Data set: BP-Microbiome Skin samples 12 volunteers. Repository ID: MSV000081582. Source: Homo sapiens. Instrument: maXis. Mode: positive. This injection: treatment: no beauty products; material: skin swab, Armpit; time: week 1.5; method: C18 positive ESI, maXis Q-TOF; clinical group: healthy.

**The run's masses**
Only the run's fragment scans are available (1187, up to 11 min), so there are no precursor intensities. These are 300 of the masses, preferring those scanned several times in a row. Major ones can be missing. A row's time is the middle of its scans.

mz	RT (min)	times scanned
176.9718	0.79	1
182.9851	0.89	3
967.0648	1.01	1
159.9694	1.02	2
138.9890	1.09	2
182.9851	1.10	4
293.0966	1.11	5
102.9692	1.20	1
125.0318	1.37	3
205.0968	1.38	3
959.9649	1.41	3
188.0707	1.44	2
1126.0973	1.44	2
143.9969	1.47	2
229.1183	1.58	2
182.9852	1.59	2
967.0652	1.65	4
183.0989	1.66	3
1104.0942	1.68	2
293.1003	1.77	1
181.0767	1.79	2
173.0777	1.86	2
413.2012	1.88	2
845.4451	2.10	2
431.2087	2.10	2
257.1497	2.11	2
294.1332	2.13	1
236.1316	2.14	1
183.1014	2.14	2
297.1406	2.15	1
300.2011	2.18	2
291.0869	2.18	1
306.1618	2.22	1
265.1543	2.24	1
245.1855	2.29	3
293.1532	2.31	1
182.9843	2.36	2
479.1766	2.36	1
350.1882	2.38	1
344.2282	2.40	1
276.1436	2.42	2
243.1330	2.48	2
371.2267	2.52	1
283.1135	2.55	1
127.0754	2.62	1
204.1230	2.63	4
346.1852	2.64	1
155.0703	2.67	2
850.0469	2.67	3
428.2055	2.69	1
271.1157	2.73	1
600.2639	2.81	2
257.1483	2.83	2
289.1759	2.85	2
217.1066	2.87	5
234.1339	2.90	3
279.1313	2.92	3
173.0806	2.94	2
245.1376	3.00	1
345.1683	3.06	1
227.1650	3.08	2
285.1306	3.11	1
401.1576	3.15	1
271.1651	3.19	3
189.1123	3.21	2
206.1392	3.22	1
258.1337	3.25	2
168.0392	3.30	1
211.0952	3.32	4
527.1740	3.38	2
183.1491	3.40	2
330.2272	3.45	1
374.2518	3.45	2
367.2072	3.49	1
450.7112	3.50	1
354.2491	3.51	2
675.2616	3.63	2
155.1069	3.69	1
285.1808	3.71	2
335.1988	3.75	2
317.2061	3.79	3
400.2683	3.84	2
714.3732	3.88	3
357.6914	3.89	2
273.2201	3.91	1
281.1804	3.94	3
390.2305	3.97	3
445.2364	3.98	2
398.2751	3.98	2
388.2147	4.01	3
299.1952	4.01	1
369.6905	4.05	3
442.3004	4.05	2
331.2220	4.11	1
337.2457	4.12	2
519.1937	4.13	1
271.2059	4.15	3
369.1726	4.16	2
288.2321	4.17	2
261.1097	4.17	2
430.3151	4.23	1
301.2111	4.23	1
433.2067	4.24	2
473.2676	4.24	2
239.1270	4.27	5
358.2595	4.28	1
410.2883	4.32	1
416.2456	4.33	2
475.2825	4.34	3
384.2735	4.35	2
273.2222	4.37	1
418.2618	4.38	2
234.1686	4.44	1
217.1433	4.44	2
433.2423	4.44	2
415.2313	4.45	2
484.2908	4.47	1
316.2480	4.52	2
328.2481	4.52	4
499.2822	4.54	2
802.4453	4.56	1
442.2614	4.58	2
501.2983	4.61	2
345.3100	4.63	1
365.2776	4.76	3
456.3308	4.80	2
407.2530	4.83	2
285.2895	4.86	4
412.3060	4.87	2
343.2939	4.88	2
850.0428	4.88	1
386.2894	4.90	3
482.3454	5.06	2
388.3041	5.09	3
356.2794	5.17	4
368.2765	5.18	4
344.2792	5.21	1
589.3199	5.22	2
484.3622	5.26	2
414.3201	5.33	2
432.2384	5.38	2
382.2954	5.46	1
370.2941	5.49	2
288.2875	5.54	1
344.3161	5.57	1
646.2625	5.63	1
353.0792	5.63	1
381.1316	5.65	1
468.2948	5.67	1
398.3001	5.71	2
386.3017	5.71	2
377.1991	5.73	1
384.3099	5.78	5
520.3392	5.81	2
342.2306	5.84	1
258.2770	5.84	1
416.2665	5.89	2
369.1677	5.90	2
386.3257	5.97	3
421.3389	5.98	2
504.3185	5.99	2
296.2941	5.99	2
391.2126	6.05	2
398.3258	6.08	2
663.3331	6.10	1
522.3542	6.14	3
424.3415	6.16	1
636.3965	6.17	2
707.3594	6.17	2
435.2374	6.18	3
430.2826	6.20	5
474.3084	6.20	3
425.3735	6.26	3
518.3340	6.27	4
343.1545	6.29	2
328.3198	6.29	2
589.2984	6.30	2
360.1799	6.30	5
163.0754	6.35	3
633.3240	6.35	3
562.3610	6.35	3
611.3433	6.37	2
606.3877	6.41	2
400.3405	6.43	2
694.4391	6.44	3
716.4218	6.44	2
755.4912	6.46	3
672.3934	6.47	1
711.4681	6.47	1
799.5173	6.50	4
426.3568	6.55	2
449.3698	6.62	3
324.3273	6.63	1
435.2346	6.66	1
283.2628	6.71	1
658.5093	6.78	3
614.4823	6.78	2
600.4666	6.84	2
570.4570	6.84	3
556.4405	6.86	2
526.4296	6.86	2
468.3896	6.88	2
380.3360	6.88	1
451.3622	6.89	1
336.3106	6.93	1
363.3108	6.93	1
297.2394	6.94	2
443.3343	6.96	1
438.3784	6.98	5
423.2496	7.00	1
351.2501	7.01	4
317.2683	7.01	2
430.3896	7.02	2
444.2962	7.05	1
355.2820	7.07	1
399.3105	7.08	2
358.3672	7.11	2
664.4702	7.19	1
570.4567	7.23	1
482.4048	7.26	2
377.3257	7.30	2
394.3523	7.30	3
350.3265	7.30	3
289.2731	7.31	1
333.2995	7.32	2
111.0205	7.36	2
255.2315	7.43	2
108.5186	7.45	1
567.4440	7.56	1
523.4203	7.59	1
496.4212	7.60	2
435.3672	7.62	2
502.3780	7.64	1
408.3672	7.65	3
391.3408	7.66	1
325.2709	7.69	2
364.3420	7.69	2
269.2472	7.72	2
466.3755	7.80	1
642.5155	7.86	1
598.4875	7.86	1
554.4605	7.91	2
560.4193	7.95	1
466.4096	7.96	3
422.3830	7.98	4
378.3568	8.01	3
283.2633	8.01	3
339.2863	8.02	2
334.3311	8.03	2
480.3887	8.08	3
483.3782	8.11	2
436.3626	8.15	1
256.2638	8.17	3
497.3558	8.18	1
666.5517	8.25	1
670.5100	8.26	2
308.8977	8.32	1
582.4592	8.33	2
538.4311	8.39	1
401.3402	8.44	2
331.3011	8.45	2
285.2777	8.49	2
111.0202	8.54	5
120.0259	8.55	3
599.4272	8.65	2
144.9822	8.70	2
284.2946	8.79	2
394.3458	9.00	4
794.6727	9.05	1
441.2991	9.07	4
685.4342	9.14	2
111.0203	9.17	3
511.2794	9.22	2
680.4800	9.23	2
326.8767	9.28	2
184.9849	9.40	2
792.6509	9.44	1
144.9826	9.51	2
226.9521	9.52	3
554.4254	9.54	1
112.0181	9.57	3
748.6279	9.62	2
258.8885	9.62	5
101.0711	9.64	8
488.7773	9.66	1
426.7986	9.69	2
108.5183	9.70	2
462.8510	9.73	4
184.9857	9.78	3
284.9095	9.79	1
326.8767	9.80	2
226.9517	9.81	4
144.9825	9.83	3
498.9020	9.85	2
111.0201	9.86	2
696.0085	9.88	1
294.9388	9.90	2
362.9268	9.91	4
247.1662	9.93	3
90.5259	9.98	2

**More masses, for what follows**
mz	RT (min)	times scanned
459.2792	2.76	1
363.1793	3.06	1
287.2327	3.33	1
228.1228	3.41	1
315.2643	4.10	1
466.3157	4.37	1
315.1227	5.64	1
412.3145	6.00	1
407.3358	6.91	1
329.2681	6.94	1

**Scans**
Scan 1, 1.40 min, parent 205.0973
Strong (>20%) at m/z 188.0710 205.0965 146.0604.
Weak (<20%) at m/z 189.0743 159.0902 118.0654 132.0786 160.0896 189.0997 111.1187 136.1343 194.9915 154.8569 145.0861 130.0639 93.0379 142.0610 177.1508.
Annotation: Likely Tryptophan, NC(Cc1c[nH]c2ccccc12)C(=O)O (C11H12N2O2, [M+H]+). Class: Indoles and derivatives. This scan alone may not settle the call.
Assigned peaks:
- 205.0965 = C11H13N2O2+ precursor
- 188.0710 = C11H10NO2+ (NH3 lost)
- 159.0902 = C10H11N2+ tryptophan immonium
- 146.0604 = C9H8NO+ (C2H5NO lost)
- 118.0654 = C8H8N+ (C3H5NO2 lost)
Structure candidates for C11H12N2O2 [M+H]+, most likely first:
- Tryptophan, NC(Cc1c[nH]c2ccccc12)C(=O)O, p=0.87
- other, p=0.13

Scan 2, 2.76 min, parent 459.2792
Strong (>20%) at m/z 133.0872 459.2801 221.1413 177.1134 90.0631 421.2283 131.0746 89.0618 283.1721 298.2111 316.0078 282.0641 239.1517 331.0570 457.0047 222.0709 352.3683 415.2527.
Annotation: Likely decaethylene glycol, OCCOCCOCCOCCOCCOCCOCCOCCOCCOCCO (C20H42O11, [M+H]+). Some main peaks are unassigned, so the spectrum may be mixed.

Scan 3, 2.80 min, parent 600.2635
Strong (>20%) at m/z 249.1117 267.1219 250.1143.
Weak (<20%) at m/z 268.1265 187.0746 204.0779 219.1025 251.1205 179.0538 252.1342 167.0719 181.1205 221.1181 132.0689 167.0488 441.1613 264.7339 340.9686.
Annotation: Level 3: C28H38O13 | [M+NH4]+ | Lyoniresinol 9'-glucoside or isomer | COc1cc(C2c3c(cc(OC)c(O)c3OC)CC(CO)C2COC2OC(CO)C(O)C(O)C2O)cc(OC)c1O The isomer COc1cc(C2c3cc(OC)c(OC4OC(CO)C(O)C(O)C4O)c(OC)c3CC(CO)C2CO)cc(OC)c1O fits about as well.
Assigned peaks:
- 267.1219 = C14H19O5+
- 249.1117 = C14H17O4+
- 221.1181 = C13H17O3+
- 219.1025 = C13H15O3+
- 187.0746 = C12H11O2+

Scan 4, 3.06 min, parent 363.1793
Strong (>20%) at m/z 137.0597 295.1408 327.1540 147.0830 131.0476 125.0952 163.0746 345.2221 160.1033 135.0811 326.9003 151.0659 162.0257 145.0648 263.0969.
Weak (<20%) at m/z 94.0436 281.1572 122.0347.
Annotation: [M+H]+ of C20H26O6; best candidate, uncertain: Secoisolariciresinol, COc1cc(CC(CO)C(CO)Cc2ccc(O)c(OC)c2)ccc1O. Some main peaks are unassigned, so the spectrum may be mixed.

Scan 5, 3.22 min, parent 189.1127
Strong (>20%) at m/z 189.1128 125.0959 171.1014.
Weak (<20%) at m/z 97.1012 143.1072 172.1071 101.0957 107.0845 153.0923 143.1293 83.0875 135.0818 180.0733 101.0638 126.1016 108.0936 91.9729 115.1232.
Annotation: Tentative: Azelaic acid (C9H16O4, [M+H]+), O=C(O)CCCCCCCC(=O)O, or a close isomer.
Assigned peaks:
- 189.1128 = C9H17O4+ precursor
- 171.1014 = C9H15O3+ (H2O lost)
- 153.0923 = C9H13O2+ (2 H2O lost)
- 143.1072 = C8H15O2+ (CH2O2 lost)
- 125.0959 = C8H13O+ (CH2O2 + H2O lost)
- 107.0845 = C8H11+
- 97.1012 = C7H13+ (C2H4O4 lost)

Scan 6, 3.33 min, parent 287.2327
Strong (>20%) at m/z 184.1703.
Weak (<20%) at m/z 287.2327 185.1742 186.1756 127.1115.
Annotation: Likely carboxymethyl-dimethyl-[3-(octanoylamino)propyl]azanium, CCCCCCCC(=O)NCCC[N+](C)(C)CC(=O)[O-] (C15H30N2O3, [M+H]+). This scan alone may not settle the call.
Assigned peaks:
- 287.2327 = C15H31N2O3+ precursor
- 184.1703 = C11H22NO+
Structure candidates for C15H30N2O3 [M+H]+, most likely first:
- carboxymethyl-dimethyl-[3-(octanoylamino)propyl]azanium, CCCCCCCC(=O)NCCC[N+](C)(C)CC(=O)[O-], p=0.72
- other, p=0.28

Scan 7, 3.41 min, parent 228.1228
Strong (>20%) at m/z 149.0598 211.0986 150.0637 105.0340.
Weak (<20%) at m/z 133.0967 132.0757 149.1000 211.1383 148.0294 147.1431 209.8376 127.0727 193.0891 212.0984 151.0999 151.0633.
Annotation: Likely 2-(2-Hydroxyethoxy)ethyl benzoate, O=C(OCCOCCO)c1ccccc1 (C11H14O4, [M+NH4]+). Class: Benzene and substituted derivatives. This scan alone may not settle the call.
Assigned peaks:
- 149.0598 = C9H9O2+
- 105.0340 = C7H5O+ benzoyl
Structure candidates for C11H14O4 [M+NH4]+, most likely first:
- 2-(2-Hydroxyethoxy)ethyl benzoate, O=C(OCCOCCO)c1ccccc1, p=0.71
- other, p=0.29

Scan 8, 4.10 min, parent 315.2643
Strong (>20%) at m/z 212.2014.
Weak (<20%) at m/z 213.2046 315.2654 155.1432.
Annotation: [M+H]+ of C17H34N2O3; best candidate, uncertain: 2-[3-(decanoylamino)propyl-dimethylazaniumyl]acetate, CCCCCCCCCC(=O)NCCC[N+](C)(C)CC(=O)[O-].
Assigned peaks:
- 315.2654 = C17H35N2O3+ precursor
- 212.2014 = C13H26NO+
Structure candidates for C17H34N2O3 [M+H]+, most likely first:
- 2-[3-(decanoylamino)propyl-dimethylazaniumyl]acetate, CCCCCCCCCC(=O)NCCC[N+](C)(C)CC(=O)[O-], p=0.54
- other, p=0.46

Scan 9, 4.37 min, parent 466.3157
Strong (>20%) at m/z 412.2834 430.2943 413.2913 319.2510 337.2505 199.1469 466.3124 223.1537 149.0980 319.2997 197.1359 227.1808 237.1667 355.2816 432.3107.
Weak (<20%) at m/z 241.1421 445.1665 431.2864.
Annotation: [M+H]+ of C26H43NO6; a weak lead is glycocholic acid, CC(CCC(=O)NCC(=O)O)C1CCC2C3C(O)CC4CC(O)CCC4(C)C3CC(O)C12C or something close to it. Class: Steroids and steroid derivatives.
Assigned peaks:
- 466.3124 = C26H44NO6+ precursor
- 430.2943 = C26H40NO4+ (2 H2O lost)
- 413.2913 = C23H41O6+ (C3H3N lost)
- 412.2834 = C26H38NO3+ (3 H2O lost)
- 355.2816 = C21H39O4+
- 337.2505 = C24H33O+
- 319.2997 = C22H39O+
- 241.1421 = C13H21O4+
- 227.1808 = C17H23+
- 223.1537 = C10H23O5+
- 199.1469 = C15H19+

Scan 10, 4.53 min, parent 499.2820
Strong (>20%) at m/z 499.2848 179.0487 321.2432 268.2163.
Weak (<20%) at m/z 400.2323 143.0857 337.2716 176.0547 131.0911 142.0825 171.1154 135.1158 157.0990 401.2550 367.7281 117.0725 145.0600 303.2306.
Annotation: [M+H]+ of C25H42N2O6S; a weak lead is Leukotriene D-3, CCCCCCCCC=CC=CC=CC(SCC(N)C(=O)NCC(=O)O)C(O)CCCC(=O)O or something close to it. This scan alone may not settle the call.
Assigned peaks:
- 499.2848 = C25H43N2O6S+ precursor
- 400.2323 = C24H34NO2S+
- 303.2306 = C20H31O2+
- 176.0547 = C6H10NO5+
- 171.1154 = C13H15+
- 145.0600 = C5H9N2O3+
- 143.0857 = C11H11+
- 135.1158 = C10H15+
- 117.0725 = C6H13S+

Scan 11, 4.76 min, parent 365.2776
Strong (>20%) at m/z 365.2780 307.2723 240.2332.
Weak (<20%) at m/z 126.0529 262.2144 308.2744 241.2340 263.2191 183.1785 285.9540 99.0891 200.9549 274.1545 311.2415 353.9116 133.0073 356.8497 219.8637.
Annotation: Lauramidopropyl betaine, CCCCCCCCCCCC(=O)NCCC[N+](C)(C)CC(=O)[O-] or a close isomer (C19H38N2O3, [M+Na]+). Class: Carboxylic acids and derivatives.
Assigned peaks:
- 365.2780 = C19H38N2NaO3+ precursor
- 240.2332 = C15H30NO+
- 126.0529 = C4H9NNaO2+

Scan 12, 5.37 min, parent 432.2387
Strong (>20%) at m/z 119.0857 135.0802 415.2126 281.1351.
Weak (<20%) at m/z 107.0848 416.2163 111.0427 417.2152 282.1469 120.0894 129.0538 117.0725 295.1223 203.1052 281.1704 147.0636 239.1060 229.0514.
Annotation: [M+NH4]+ of C24H30O6; probably Dimethyldibenzylidene sorbitol, Cc1ccc(C2OC3COC(c4ccc(C)c(C)c4)OC3C(C(O)CO)O2)cc1C or a near isomer.
Assigned peaks:
- 415.2126 = C24H31O6+ (NH3 lost)
- 282.1469 = C18H20NO2+
- 239.1060 = C16H15O2+
- 203.1052 = C13H15O2+
- 147.0636 = C6H11O4+
- 135.0802 = C9H11O+
- 129.0538 = C6H9O3+
- 119.0857 = C9H11+
- 111.0427 = C6H7O2+
- 107.0848 = C8H11+
Structure candidates for C24H30O6 [M+NH4]+, most likely first:
- Dimethyldibenzylidene sorbitol, Cc1ccc(C2OC3COC(c4ccc(C)c(C)c4)OC3C(C(O)CO)O2)cc1C, p=0.08
- CCc1ccc(C2OC3COC(c4ccc(CC)cc4)OC3C(C(O)CO)O2)cc1, p=0.06
- Cc1ccc(C2OCC(C(O)C(O)C3COC(c4ccc(C)c(C)c4)O3)O2)cc1C, p=0.05
- Cc1cc(C)cc(C2OC3COC(c4cc(C)cc(C)c4)OC3C(C(O)CO)O2)c1, p=0.05
- other, p=0.76

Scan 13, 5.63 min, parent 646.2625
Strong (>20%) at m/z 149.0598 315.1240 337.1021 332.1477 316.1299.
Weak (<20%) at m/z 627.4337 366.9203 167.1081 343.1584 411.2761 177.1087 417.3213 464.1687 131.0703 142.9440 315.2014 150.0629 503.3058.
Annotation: [2M+NH4]+ of C18H18O5; best candidate, uncertain: Diethylene glycol dibenzoate, O=C(OCCOCCOC(=O)c1ccccc1)c1ccccc1. This ion alone may not settle the call.
Assigned peaks:
- 464.1687 = C26H26NO7+
- 343.1584 = C13H27O10+
- 332.1477 = C18H22NO5+
- 315.1240 = C18H19O5+
- 149.0598 = C9H9O2+
- 131.0703 = C6H11O3+

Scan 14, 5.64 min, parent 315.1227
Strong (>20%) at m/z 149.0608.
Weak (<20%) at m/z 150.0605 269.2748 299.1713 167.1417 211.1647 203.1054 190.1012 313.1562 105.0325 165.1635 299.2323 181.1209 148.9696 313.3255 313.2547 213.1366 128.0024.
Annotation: Appears at about the same time as scan 13, and together they fit one molecule, C18H18O5, as [2M+NH4]+ there and [M+H]+ here. [M+H]+ of C18H18O5; a weak lead is Diethylene glycol dibenzoate, O=C(OCCOCCOC(=O)c1ccccc1)c1ccccc1 or something close to it.
Assigned peaks:
- 203.1054 = C13H15O2+
- 149.0608 = C9H9O2+
- 105.0325 = C7H5O+
Structure candidates for C18H18O5 [M+H]+, most likely first:
- Diethylene glycol dibenzoate, O=C(OCCOCCOC(=O)c1ccccc1)c1ccccc1, p=0.43
- other, p=0.57

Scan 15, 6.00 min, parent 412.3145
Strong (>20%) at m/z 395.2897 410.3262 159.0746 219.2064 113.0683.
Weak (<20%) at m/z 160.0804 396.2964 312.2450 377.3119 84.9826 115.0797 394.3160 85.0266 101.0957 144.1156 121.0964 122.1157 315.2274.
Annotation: Tentatively the lipid FA 16:1 amide of citrulline (C22H41N3O4, [M+H]+).

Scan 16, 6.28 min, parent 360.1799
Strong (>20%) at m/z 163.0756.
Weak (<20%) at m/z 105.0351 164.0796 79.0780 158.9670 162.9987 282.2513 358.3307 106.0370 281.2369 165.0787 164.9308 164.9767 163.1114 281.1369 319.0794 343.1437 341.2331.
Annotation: [M+NH4]+ of C20H22O5; probably Di(propylene glycol) dibenzoate, CC(COCC(C)OC(=O)c1ccccc1)OC(=O)c1ccccc1 or a near isomer. Class: Benzene and substituted derivatives. This scan alone may not settle the call.
Assigned peaks:
- 163.0756 = C10H11O2+
Structure candidates for C20H22O5 [M+NH4]+, most likely first:
- Di(propylene glycol) dibenzoate, CC(COCC(C)OC(=O)c1ccccc1)OC(=O)c1ccccc1, p=0.46
- 2-(2-benzoyloxypropoxy)propyl benzoate, CC(COC(=O)c1ccccc1)OCC(C)OC(=O)c1ccccc1, p=0.19
- 2-(1-benzoyloxypropan-2-yloxy)propyl benzoate, CC(COC(=O)c1ccccc1)OC(C)COC(=O)c1ccccc1, p=0.09
- 3-(3-benzoyloxypropoxy)propyl benzoate, O=C(OCCCOCCCOC(=O)c1ccccc1)c1ccccc1, p=0.08
- other, p=0.18

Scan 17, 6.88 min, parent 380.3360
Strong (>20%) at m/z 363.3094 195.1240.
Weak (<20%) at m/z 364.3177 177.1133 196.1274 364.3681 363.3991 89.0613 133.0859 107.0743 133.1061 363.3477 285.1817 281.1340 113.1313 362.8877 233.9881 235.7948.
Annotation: [M+NH4]+ of C20H42O5; a weak lead is 3,6,9,12-Tetraoxatetracosan-1-ol, CCCCCCCCCCCCOCCOCCOCCOCCO or something close to it. This scan alone may not settle the call.
Assigned peaks:
- 363.3094 = C20H43O5+ (NH3 lost)
- 195.1240 = C8H19O5+
- 113.1313 = C8H17+
Structure candidates for C20H42O5 [M+NH4]+, most likely first:
- 3,6,9,12-Tetraoxatetracosan-1-ol, CCCCCCCCCCCCOCCOCCOCCOCCO, p=0.27
- other, p=0.73

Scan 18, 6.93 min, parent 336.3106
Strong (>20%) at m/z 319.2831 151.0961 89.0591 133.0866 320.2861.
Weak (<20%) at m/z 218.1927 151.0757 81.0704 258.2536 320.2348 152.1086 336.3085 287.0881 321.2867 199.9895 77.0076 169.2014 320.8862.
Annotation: [M+NH4]+ of C18H38O4; probably Triethylene Glycol Monododecyl Ether, CCCCCCCCCCCCOCCOCCOCCO or a near isomer. Class: Organooxygen compounds.
Assigned peaks:
- 336.3085 = C18H42NO4+ precursor
- 319.2831 = C18H39O4+ (NH3 lost)
- 151.0961 = C6H15O4+
- 81.0704 = C6H9+

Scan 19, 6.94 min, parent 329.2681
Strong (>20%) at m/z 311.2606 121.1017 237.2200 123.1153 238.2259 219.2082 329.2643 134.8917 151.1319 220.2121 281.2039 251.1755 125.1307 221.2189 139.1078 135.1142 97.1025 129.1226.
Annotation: Likely the lipid MG 16:1 (C19H36O4, [M+H]+). Some main peaks are unassigned, so the spectrum may be mixed.

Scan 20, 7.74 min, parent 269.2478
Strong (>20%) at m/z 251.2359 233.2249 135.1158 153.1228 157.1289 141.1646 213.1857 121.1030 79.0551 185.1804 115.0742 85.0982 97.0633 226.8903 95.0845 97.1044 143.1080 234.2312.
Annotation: Tentatively the lipid FA 17:1 (C17H32O2, [M+H]+).
Assigned peaks:
- 251.2359 = C17H31O+ (H2O lost)
- 233.2249 = C17H29+ (2 H2O lost)
- 213.1857 = C13H25O2+ (C4H8 lost)
- 141.1646 = C10H21+
- 135.1158 = C10H15+
- 115.0742 = C6H11O2+
- 97.0633 = C6H9O+
- 95.0845 = C7H11+
- 79.0551 = C6H7+

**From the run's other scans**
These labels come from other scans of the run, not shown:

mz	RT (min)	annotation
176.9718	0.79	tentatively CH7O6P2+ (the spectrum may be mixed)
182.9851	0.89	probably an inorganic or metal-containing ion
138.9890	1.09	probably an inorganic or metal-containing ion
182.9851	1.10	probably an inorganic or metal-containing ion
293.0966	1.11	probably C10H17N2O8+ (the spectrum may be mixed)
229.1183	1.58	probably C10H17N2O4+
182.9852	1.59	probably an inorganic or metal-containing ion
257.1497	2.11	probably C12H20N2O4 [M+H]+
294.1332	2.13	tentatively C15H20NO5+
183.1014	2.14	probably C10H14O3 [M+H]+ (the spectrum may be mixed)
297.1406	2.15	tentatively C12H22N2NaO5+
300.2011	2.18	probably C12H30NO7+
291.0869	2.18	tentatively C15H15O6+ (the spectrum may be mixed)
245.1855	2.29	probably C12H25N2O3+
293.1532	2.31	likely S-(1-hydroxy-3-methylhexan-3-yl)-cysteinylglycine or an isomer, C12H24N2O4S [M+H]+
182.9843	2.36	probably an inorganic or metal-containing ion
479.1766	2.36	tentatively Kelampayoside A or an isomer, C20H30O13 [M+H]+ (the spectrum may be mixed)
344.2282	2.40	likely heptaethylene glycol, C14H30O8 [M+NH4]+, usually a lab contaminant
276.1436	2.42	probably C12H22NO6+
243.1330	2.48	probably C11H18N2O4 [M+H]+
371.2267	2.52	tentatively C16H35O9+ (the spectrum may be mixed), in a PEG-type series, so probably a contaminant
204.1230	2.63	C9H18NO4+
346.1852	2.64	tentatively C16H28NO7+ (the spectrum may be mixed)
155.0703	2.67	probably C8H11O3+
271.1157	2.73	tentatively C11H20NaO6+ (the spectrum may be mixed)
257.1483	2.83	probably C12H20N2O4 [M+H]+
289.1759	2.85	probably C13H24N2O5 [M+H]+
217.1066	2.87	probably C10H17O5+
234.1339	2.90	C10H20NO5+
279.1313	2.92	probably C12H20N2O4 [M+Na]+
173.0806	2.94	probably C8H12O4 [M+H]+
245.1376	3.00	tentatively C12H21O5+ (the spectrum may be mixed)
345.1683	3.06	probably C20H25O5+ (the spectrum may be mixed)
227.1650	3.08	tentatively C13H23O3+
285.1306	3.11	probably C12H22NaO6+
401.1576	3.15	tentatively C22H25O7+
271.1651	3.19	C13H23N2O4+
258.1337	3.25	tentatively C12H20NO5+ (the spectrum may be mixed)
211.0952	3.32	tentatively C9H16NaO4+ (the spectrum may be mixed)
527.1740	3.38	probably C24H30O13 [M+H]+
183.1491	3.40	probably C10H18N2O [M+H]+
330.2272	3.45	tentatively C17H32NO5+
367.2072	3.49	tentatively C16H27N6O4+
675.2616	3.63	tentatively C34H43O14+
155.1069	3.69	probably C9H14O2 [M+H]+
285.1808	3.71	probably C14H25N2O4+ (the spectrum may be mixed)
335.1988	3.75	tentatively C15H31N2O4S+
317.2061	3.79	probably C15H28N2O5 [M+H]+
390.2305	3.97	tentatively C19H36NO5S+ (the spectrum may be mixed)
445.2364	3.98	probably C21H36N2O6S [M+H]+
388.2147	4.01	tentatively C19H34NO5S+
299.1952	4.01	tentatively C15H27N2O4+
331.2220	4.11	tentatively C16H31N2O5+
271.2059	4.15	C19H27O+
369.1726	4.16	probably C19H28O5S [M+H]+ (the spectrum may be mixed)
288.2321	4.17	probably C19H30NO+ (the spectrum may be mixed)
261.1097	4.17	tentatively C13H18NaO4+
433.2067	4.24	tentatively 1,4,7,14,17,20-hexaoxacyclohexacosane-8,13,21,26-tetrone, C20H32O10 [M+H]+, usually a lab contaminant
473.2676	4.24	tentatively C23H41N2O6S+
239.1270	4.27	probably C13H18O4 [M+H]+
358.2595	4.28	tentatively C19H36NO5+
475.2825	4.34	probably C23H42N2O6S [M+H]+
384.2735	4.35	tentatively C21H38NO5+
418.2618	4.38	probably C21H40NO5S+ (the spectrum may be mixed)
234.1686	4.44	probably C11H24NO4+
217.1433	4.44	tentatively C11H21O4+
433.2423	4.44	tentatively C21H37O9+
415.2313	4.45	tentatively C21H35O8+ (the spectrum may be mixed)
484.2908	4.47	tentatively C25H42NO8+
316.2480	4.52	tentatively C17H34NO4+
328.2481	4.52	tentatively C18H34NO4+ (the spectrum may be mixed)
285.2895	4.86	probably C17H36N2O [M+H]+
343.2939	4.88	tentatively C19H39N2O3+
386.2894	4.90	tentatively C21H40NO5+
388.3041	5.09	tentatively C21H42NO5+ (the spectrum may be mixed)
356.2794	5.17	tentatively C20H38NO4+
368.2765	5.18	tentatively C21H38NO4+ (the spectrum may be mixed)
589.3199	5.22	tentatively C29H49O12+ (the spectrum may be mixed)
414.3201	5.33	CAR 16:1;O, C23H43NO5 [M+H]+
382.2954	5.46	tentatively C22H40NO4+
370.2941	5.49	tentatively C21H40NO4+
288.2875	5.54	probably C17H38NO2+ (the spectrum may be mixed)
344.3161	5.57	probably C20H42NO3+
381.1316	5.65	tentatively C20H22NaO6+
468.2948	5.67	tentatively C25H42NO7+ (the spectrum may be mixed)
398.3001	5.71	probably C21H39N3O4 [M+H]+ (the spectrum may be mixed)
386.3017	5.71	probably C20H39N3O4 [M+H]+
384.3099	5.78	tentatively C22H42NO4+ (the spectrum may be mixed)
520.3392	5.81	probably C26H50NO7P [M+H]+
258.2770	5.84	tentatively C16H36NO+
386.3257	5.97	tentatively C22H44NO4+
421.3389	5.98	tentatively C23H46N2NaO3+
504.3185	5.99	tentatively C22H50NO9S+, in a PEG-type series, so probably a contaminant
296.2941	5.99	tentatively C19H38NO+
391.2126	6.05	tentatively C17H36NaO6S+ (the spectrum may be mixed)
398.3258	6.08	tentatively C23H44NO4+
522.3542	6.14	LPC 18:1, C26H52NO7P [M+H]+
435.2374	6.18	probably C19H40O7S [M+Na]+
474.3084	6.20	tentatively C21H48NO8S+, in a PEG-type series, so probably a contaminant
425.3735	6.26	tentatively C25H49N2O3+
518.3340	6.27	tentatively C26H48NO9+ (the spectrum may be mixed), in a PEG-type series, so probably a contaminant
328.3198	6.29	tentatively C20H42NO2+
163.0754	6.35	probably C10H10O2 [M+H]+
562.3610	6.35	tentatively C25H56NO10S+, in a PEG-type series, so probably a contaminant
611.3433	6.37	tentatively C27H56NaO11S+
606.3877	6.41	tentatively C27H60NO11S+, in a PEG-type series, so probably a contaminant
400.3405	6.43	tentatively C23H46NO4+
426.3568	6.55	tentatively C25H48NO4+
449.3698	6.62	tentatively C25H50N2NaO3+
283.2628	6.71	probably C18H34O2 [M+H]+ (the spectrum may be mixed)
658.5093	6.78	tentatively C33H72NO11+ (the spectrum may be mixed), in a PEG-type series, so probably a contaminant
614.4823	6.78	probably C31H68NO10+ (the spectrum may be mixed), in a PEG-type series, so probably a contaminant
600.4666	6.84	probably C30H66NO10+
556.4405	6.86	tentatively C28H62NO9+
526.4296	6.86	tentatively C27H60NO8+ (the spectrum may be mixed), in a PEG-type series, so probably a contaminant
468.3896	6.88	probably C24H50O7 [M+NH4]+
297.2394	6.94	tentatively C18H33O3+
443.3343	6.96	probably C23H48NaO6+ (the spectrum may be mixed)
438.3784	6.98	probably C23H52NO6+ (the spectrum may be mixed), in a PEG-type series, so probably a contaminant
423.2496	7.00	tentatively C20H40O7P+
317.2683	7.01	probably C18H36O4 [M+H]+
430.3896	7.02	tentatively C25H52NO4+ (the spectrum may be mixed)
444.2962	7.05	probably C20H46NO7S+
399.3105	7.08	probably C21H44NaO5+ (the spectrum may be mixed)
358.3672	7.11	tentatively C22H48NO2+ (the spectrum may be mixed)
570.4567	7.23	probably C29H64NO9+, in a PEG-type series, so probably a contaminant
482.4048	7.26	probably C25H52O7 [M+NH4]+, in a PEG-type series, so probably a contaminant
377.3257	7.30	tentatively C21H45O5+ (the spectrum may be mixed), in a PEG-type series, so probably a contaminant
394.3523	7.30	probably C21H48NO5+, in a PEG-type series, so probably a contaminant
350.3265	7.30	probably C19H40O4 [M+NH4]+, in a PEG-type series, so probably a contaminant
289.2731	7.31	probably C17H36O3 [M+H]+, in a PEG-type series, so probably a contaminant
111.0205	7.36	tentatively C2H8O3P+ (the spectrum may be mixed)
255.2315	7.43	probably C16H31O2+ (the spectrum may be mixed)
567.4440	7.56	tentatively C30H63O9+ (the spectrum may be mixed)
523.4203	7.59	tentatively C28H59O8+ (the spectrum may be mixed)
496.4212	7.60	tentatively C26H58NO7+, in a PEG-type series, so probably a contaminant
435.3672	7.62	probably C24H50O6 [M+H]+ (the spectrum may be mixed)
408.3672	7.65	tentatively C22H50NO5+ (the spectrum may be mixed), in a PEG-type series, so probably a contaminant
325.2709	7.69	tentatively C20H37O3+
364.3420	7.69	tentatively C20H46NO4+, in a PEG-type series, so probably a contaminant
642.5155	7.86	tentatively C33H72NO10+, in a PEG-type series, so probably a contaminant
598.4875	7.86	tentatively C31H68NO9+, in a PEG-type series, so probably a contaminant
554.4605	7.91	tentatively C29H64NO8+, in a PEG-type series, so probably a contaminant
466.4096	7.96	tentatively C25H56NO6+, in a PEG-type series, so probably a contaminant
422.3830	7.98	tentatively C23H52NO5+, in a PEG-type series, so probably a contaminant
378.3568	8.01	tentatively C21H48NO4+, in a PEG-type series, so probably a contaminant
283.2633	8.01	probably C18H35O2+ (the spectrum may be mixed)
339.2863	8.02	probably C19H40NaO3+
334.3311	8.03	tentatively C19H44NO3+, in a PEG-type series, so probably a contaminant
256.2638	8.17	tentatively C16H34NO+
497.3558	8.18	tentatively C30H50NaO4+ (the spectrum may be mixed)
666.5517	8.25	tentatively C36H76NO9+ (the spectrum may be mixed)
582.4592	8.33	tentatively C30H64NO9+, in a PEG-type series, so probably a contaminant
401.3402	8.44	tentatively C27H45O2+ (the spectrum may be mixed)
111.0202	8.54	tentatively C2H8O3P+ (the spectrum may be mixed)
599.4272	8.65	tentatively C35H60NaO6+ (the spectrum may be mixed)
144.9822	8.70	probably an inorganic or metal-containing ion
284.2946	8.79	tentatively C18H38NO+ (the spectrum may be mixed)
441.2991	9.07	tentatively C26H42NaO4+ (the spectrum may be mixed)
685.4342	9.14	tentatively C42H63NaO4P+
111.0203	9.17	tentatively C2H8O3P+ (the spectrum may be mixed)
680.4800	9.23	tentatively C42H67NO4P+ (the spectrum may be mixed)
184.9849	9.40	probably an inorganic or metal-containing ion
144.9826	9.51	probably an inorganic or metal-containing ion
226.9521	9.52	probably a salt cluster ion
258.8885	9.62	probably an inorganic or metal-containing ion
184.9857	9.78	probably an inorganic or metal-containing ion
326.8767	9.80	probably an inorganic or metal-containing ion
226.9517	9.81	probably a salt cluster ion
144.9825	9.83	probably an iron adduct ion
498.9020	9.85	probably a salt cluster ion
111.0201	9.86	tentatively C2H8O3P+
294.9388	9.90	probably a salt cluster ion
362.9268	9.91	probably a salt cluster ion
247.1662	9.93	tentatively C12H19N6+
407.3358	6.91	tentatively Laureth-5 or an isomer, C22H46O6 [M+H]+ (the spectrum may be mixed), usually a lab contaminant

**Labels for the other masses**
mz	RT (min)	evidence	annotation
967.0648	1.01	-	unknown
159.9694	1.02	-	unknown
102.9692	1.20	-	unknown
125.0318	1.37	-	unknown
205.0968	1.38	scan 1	likely Tryptophan, C11H12N2O2 [M+H]+
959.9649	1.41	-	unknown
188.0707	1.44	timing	probably [M+H-NH3]+ of the molecule that gives 205.0968 (likely Tryptophan)
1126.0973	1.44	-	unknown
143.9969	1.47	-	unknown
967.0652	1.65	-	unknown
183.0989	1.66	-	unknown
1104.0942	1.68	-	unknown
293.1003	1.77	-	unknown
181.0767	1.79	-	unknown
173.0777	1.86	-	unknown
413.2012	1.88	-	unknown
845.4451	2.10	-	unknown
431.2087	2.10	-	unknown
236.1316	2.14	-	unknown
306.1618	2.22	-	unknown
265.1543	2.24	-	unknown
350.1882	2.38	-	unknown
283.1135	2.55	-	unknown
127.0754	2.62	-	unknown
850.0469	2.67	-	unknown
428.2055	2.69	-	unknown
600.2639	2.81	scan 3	tentatively Lyoniresinol 9'-glucoside or an isomer, C28H38O13 [M+NH4]+
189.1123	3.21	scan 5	tentatively Azelaic acid or an isomer, C9H16O4 [M+H]+
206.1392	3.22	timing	probably [M+NH4]+ of the molecule that gives 189.1123 (tentatively Azelaic acid or an isomer)
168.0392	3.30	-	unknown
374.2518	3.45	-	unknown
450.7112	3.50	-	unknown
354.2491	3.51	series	likely an ethoxylated polymer, one of a series 44.026 Da apart in neutral mass
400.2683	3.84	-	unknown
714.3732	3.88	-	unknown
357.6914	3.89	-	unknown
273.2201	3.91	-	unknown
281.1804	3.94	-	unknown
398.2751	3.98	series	likely an ethoxylated polymer, one of a series 44.026 Da apart in neutral mass
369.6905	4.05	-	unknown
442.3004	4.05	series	likely an ethoxylated polymer, one of a series 44.026 Da apart in neutral mass
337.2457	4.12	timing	probably [M+Na]+ of the molecule that gives 315.2643 (C17H34N2O3), usually a lab contaminant
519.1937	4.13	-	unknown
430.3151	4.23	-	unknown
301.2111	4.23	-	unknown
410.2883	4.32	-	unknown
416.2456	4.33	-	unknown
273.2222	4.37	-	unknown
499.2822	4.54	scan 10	tentatively Leukotriene D-3 or an isomer, C25H42N2O6S [M+H]+
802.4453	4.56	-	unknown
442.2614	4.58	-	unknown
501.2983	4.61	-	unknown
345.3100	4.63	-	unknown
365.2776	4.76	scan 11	Lauramidopropyl betaine or an isomer, C19H38N2O3 [M+Na]+, usually a lab contaminant
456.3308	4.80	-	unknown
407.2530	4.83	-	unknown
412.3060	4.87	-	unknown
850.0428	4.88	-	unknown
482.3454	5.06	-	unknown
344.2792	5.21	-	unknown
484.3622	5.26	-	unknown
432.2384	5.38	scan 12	likely Dimethyldibenzylidene sorbitol or an isomer, C24H30O6 [M+NH4]+
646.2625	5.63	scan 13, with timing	probably [2M+NH4]+ of the molecule that gives 315.1227 (tentatively Diethylene glycol dibenzoate or an isomer), usually a lab contaminant
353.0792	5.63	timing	probably [M+K]+ of the molecule that gives 315.1227 (tentatively Diethylene glycol dibenzoate or an isomer), usually a lab contaminant
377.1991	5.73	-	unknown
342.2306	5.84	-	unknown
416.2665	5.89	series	likely an ethoxylated polymer, one of a series 44.026 Da apart in neutral mass
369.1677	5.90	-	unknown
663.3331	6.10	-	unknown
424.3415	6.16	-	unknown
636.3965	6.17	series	likely an ethoxylated polymer, one of a series 44.026 Da apart in neutral mass
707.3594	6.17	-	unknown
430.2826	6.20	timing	probably [M+NH4]+ of the molecule that gives 435.2374 (C19H40O7S)
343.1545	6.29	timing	probably [M+H]+ of the molecule that gives 360.1799 (likely Di(propylene glycol) dibenzoate or an isomer), usually a lab contaminant
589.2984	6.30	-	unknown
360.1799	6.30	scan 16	likely Di(propylene glycol) dibenzoate or an isomer, C20H22O5 [M+NH4]+, usually a lab contaminant
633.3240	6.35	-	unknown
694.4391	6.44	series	likely an ethoxylated polymer, one of a series 44.026 Da apart in neutral mass
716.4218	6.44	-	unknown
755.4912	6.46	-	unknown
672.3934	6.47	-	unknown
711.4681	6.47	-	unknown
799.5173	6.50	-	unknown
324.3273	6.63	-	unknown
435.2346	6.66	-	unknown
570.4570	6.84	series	likely an ethoxylated polymer, one of a series 44.026 Da apart in neutral mass
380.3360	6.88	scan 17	tentatively 3,6,9,12-Tetraoxatetracosan-1-ol or an isomer, C20H42O5 [M+NH4]+, usually a lab contaminant
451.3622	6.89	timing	probably [M+H]+ of the molecule that gives 468.3896 (C24H50O7)
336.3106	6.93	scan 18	likely Triethylene Glycol Monododecyl Ether or an isomer, C18H38O4 [M+NH4]+, usually a lab contaminant
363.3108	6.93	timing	probably [M+H]+ of the molecule that gives 380.3360 (tentatively 3,6,9,12-Tetraoxatetracosan-1-ol or an isomer), usually a lab contaminant
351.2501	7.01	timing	probably [M+Na]+ of the molecule that gives 329.2681 (likely MG 16:1)
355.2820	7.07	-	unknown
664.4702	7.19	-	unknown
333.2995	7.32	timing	probably [M+H]+ of the molecule that gives 350.3265 (C19H40O4), in a PEG-type series, so probably a contaminant
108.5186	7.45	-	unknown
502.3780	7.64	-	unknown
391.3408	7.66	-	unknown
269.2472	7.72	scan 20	tentatively FA 17:1, C17H32O2 [M+H]+
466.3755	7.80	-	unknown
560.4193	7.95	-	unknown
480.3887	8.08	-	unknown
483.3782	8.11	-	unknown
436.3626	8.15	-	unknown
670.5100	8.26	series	likely an ethoxylated polymer, one of a series 44.026 Da apart in neutral mass
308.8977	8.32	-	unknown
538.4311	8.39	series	likely an ethoxylated polymer, one of a series 44.026 Da apart in neutral mass
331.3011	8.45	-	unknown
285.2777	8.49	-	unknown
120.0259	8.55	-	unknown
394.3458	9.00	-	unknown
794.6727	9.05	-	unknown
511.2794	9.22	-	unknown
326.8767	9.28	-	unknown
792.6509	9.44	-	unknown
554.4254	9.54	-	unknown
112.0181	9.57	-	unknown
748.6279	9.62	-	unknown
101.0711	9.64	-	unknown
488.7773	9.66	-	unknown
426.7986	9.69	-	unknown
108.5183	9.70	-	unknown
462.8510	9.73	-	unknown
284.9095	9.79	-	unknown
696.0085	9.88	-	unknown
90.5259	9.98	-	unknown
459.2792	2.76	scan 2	likely decaethylene glycol, C20H42O11 [M+H]+ (the spectrum may be mixed), usually a lab contaminant
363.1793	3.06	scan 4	tentatively Secoisolariciresinol, C20H26O6 [M+H]+ (the spectrum may be mixed)
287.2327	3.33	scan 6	likely carboxymethyl-dimethyl-[3-(octanoylamino)propyl]azanium, C15H30N2O3 [M+H]+, usually a lab contaminant
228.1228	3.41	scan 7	likely 2-(2-Hydroxyethoxy)ethyl benzoate, C11H14O4 [M+NH4]+, usually a lab contaminant
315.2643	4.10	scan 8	tentatively 2-[3-(decanoylamino)propyl-dimethylazaniumyl]acetate, C17H34N2O3 [M+H]+, usually a lab contaminant
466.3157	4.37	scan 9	tentatively glycocholic acid or an isomer, C26H43NO6 [M+H]+
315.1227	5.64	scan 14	tentatively Diethylene glycol dibenzoate or an isomer, C18H18O5 [M+H]+, usually a lab contaminant
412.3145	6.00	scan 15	tentatively FA 16:1 amide of citrulline, C22H41N3O4 [M+H]+
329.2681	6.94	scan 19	likely MG 16:1, C19H36O4 [M+H]+ (the spectrum may be mixed)

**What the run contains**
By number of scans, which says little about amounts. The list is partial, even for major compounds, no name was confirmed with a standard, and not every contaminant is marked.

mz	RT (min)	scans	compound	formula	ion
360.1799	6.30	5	likely Di(propylene glycol) dibenzoate or an isomer, usually a lab contaminant	C20H22O5	[M+NH4]+
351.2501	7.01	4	likely MG 16:1 (the spectrum may be mixed)	C19H36O4	probably [M+Na]+
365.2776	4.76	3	Lauramidopropyl betaine or an isomer, usually a lab contaminant	C19H38N2O3	[M+Na]+
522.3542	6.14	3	LPC 18:1	C26H52NO7P	[M+H]+
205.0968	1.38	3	likely Tryptophan	C11H12N2O2	[M+H]+
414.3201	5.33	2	CAR 16:1;O	C23H43NO5	[M+H]+
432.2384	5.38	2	likely Dimethyldibenzylidene sorbitol or an isomer	C24H30O6	[M+NH4]+
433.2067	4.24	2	tentatively 1,4,7,14,17,20-hexaoxacyclohexacosane-8,13,21,26-tetrone, usually a lab contaminant	C20H32O10	[M+H]+
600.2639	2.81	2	tentatively Lyoniresinol 9'-glucoside or an isomer	C28H38O13	[M+NH4]+
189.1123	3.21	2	tentatively Azelaic acid or an isomer	C9H16O4	[M+H]+
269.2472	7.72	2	tentatively FA 17:1	C17H32O2	[M+H]+
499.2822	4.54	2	tentatively Leukotriene D-3 or an isomer	C25H42N2O6S	[M+H]+
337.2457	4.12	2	tentatively 2-[3-(decanoylamino)propyl-dimethylazaniumyl]acetate, usually a lab contaminant	C17H34N2O3	probably [M+Na]+
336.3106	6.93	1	likely Triethylene Glycol Monododecyl Ether or an isomer, usually a lab contaminant	C18H38O4	[M+NH4]+
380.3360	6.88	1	tentatively 3,6,9,12-Tetraoxatetracosan-1-ol or an isomer, usually a lab contaminant	C20H42O5	[M+NH4]+
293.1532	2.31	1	likely S-(1-hydroxy-3-methylhexan-3-yl)-cysteinylglycine or an isomer	C12H24N2O4S	[M+H]+
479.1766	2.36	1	tentatively Kelampayoside A or an isomer (the spectrum may be mixed)	C20H30O13	[M+H]+
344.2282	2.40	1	likely heptaethylene glycol, usually a lab contaminant	C14H30O8	[M+NH4]+
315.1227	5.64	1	tentatively Diethylene glycol dibenzoate or an isomer, usually a lab contaminant	C18H18O5	[M+H]+
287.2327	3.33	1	likely carboxymethyl-dimethyl-[3-(octanoylamino)propyl]azanium, usually a lab contaminant	C15H30N2O3	[M+H]+
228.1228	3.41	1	likely 2-(2-Hydroxyethoxy)ethyl benzoate, usually a lab contaminant	C11H14O4	[M+NH4]+
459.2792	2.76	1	likely decaethylene glycol (the spectrum may be mixed), usually a lab contaminant	C20H42O11	[M+H]+
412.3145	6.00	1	tentatively FA 16:1 amide of citrulline	C22H41N3O4	[M+H]+
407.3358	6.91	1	tentatively Laureth-5 or an isomer (the spectrum may be mixed), usually a lab contaminant	C22H46O6	[M+H]+
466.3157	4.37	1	tentatively glycocholic acid or an isomer	C26H43NO6	[M+H]+
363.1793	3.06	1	tentatively Secoisolariciresinol (the spectrum may be mixed)	C20H26O6	[M+H]+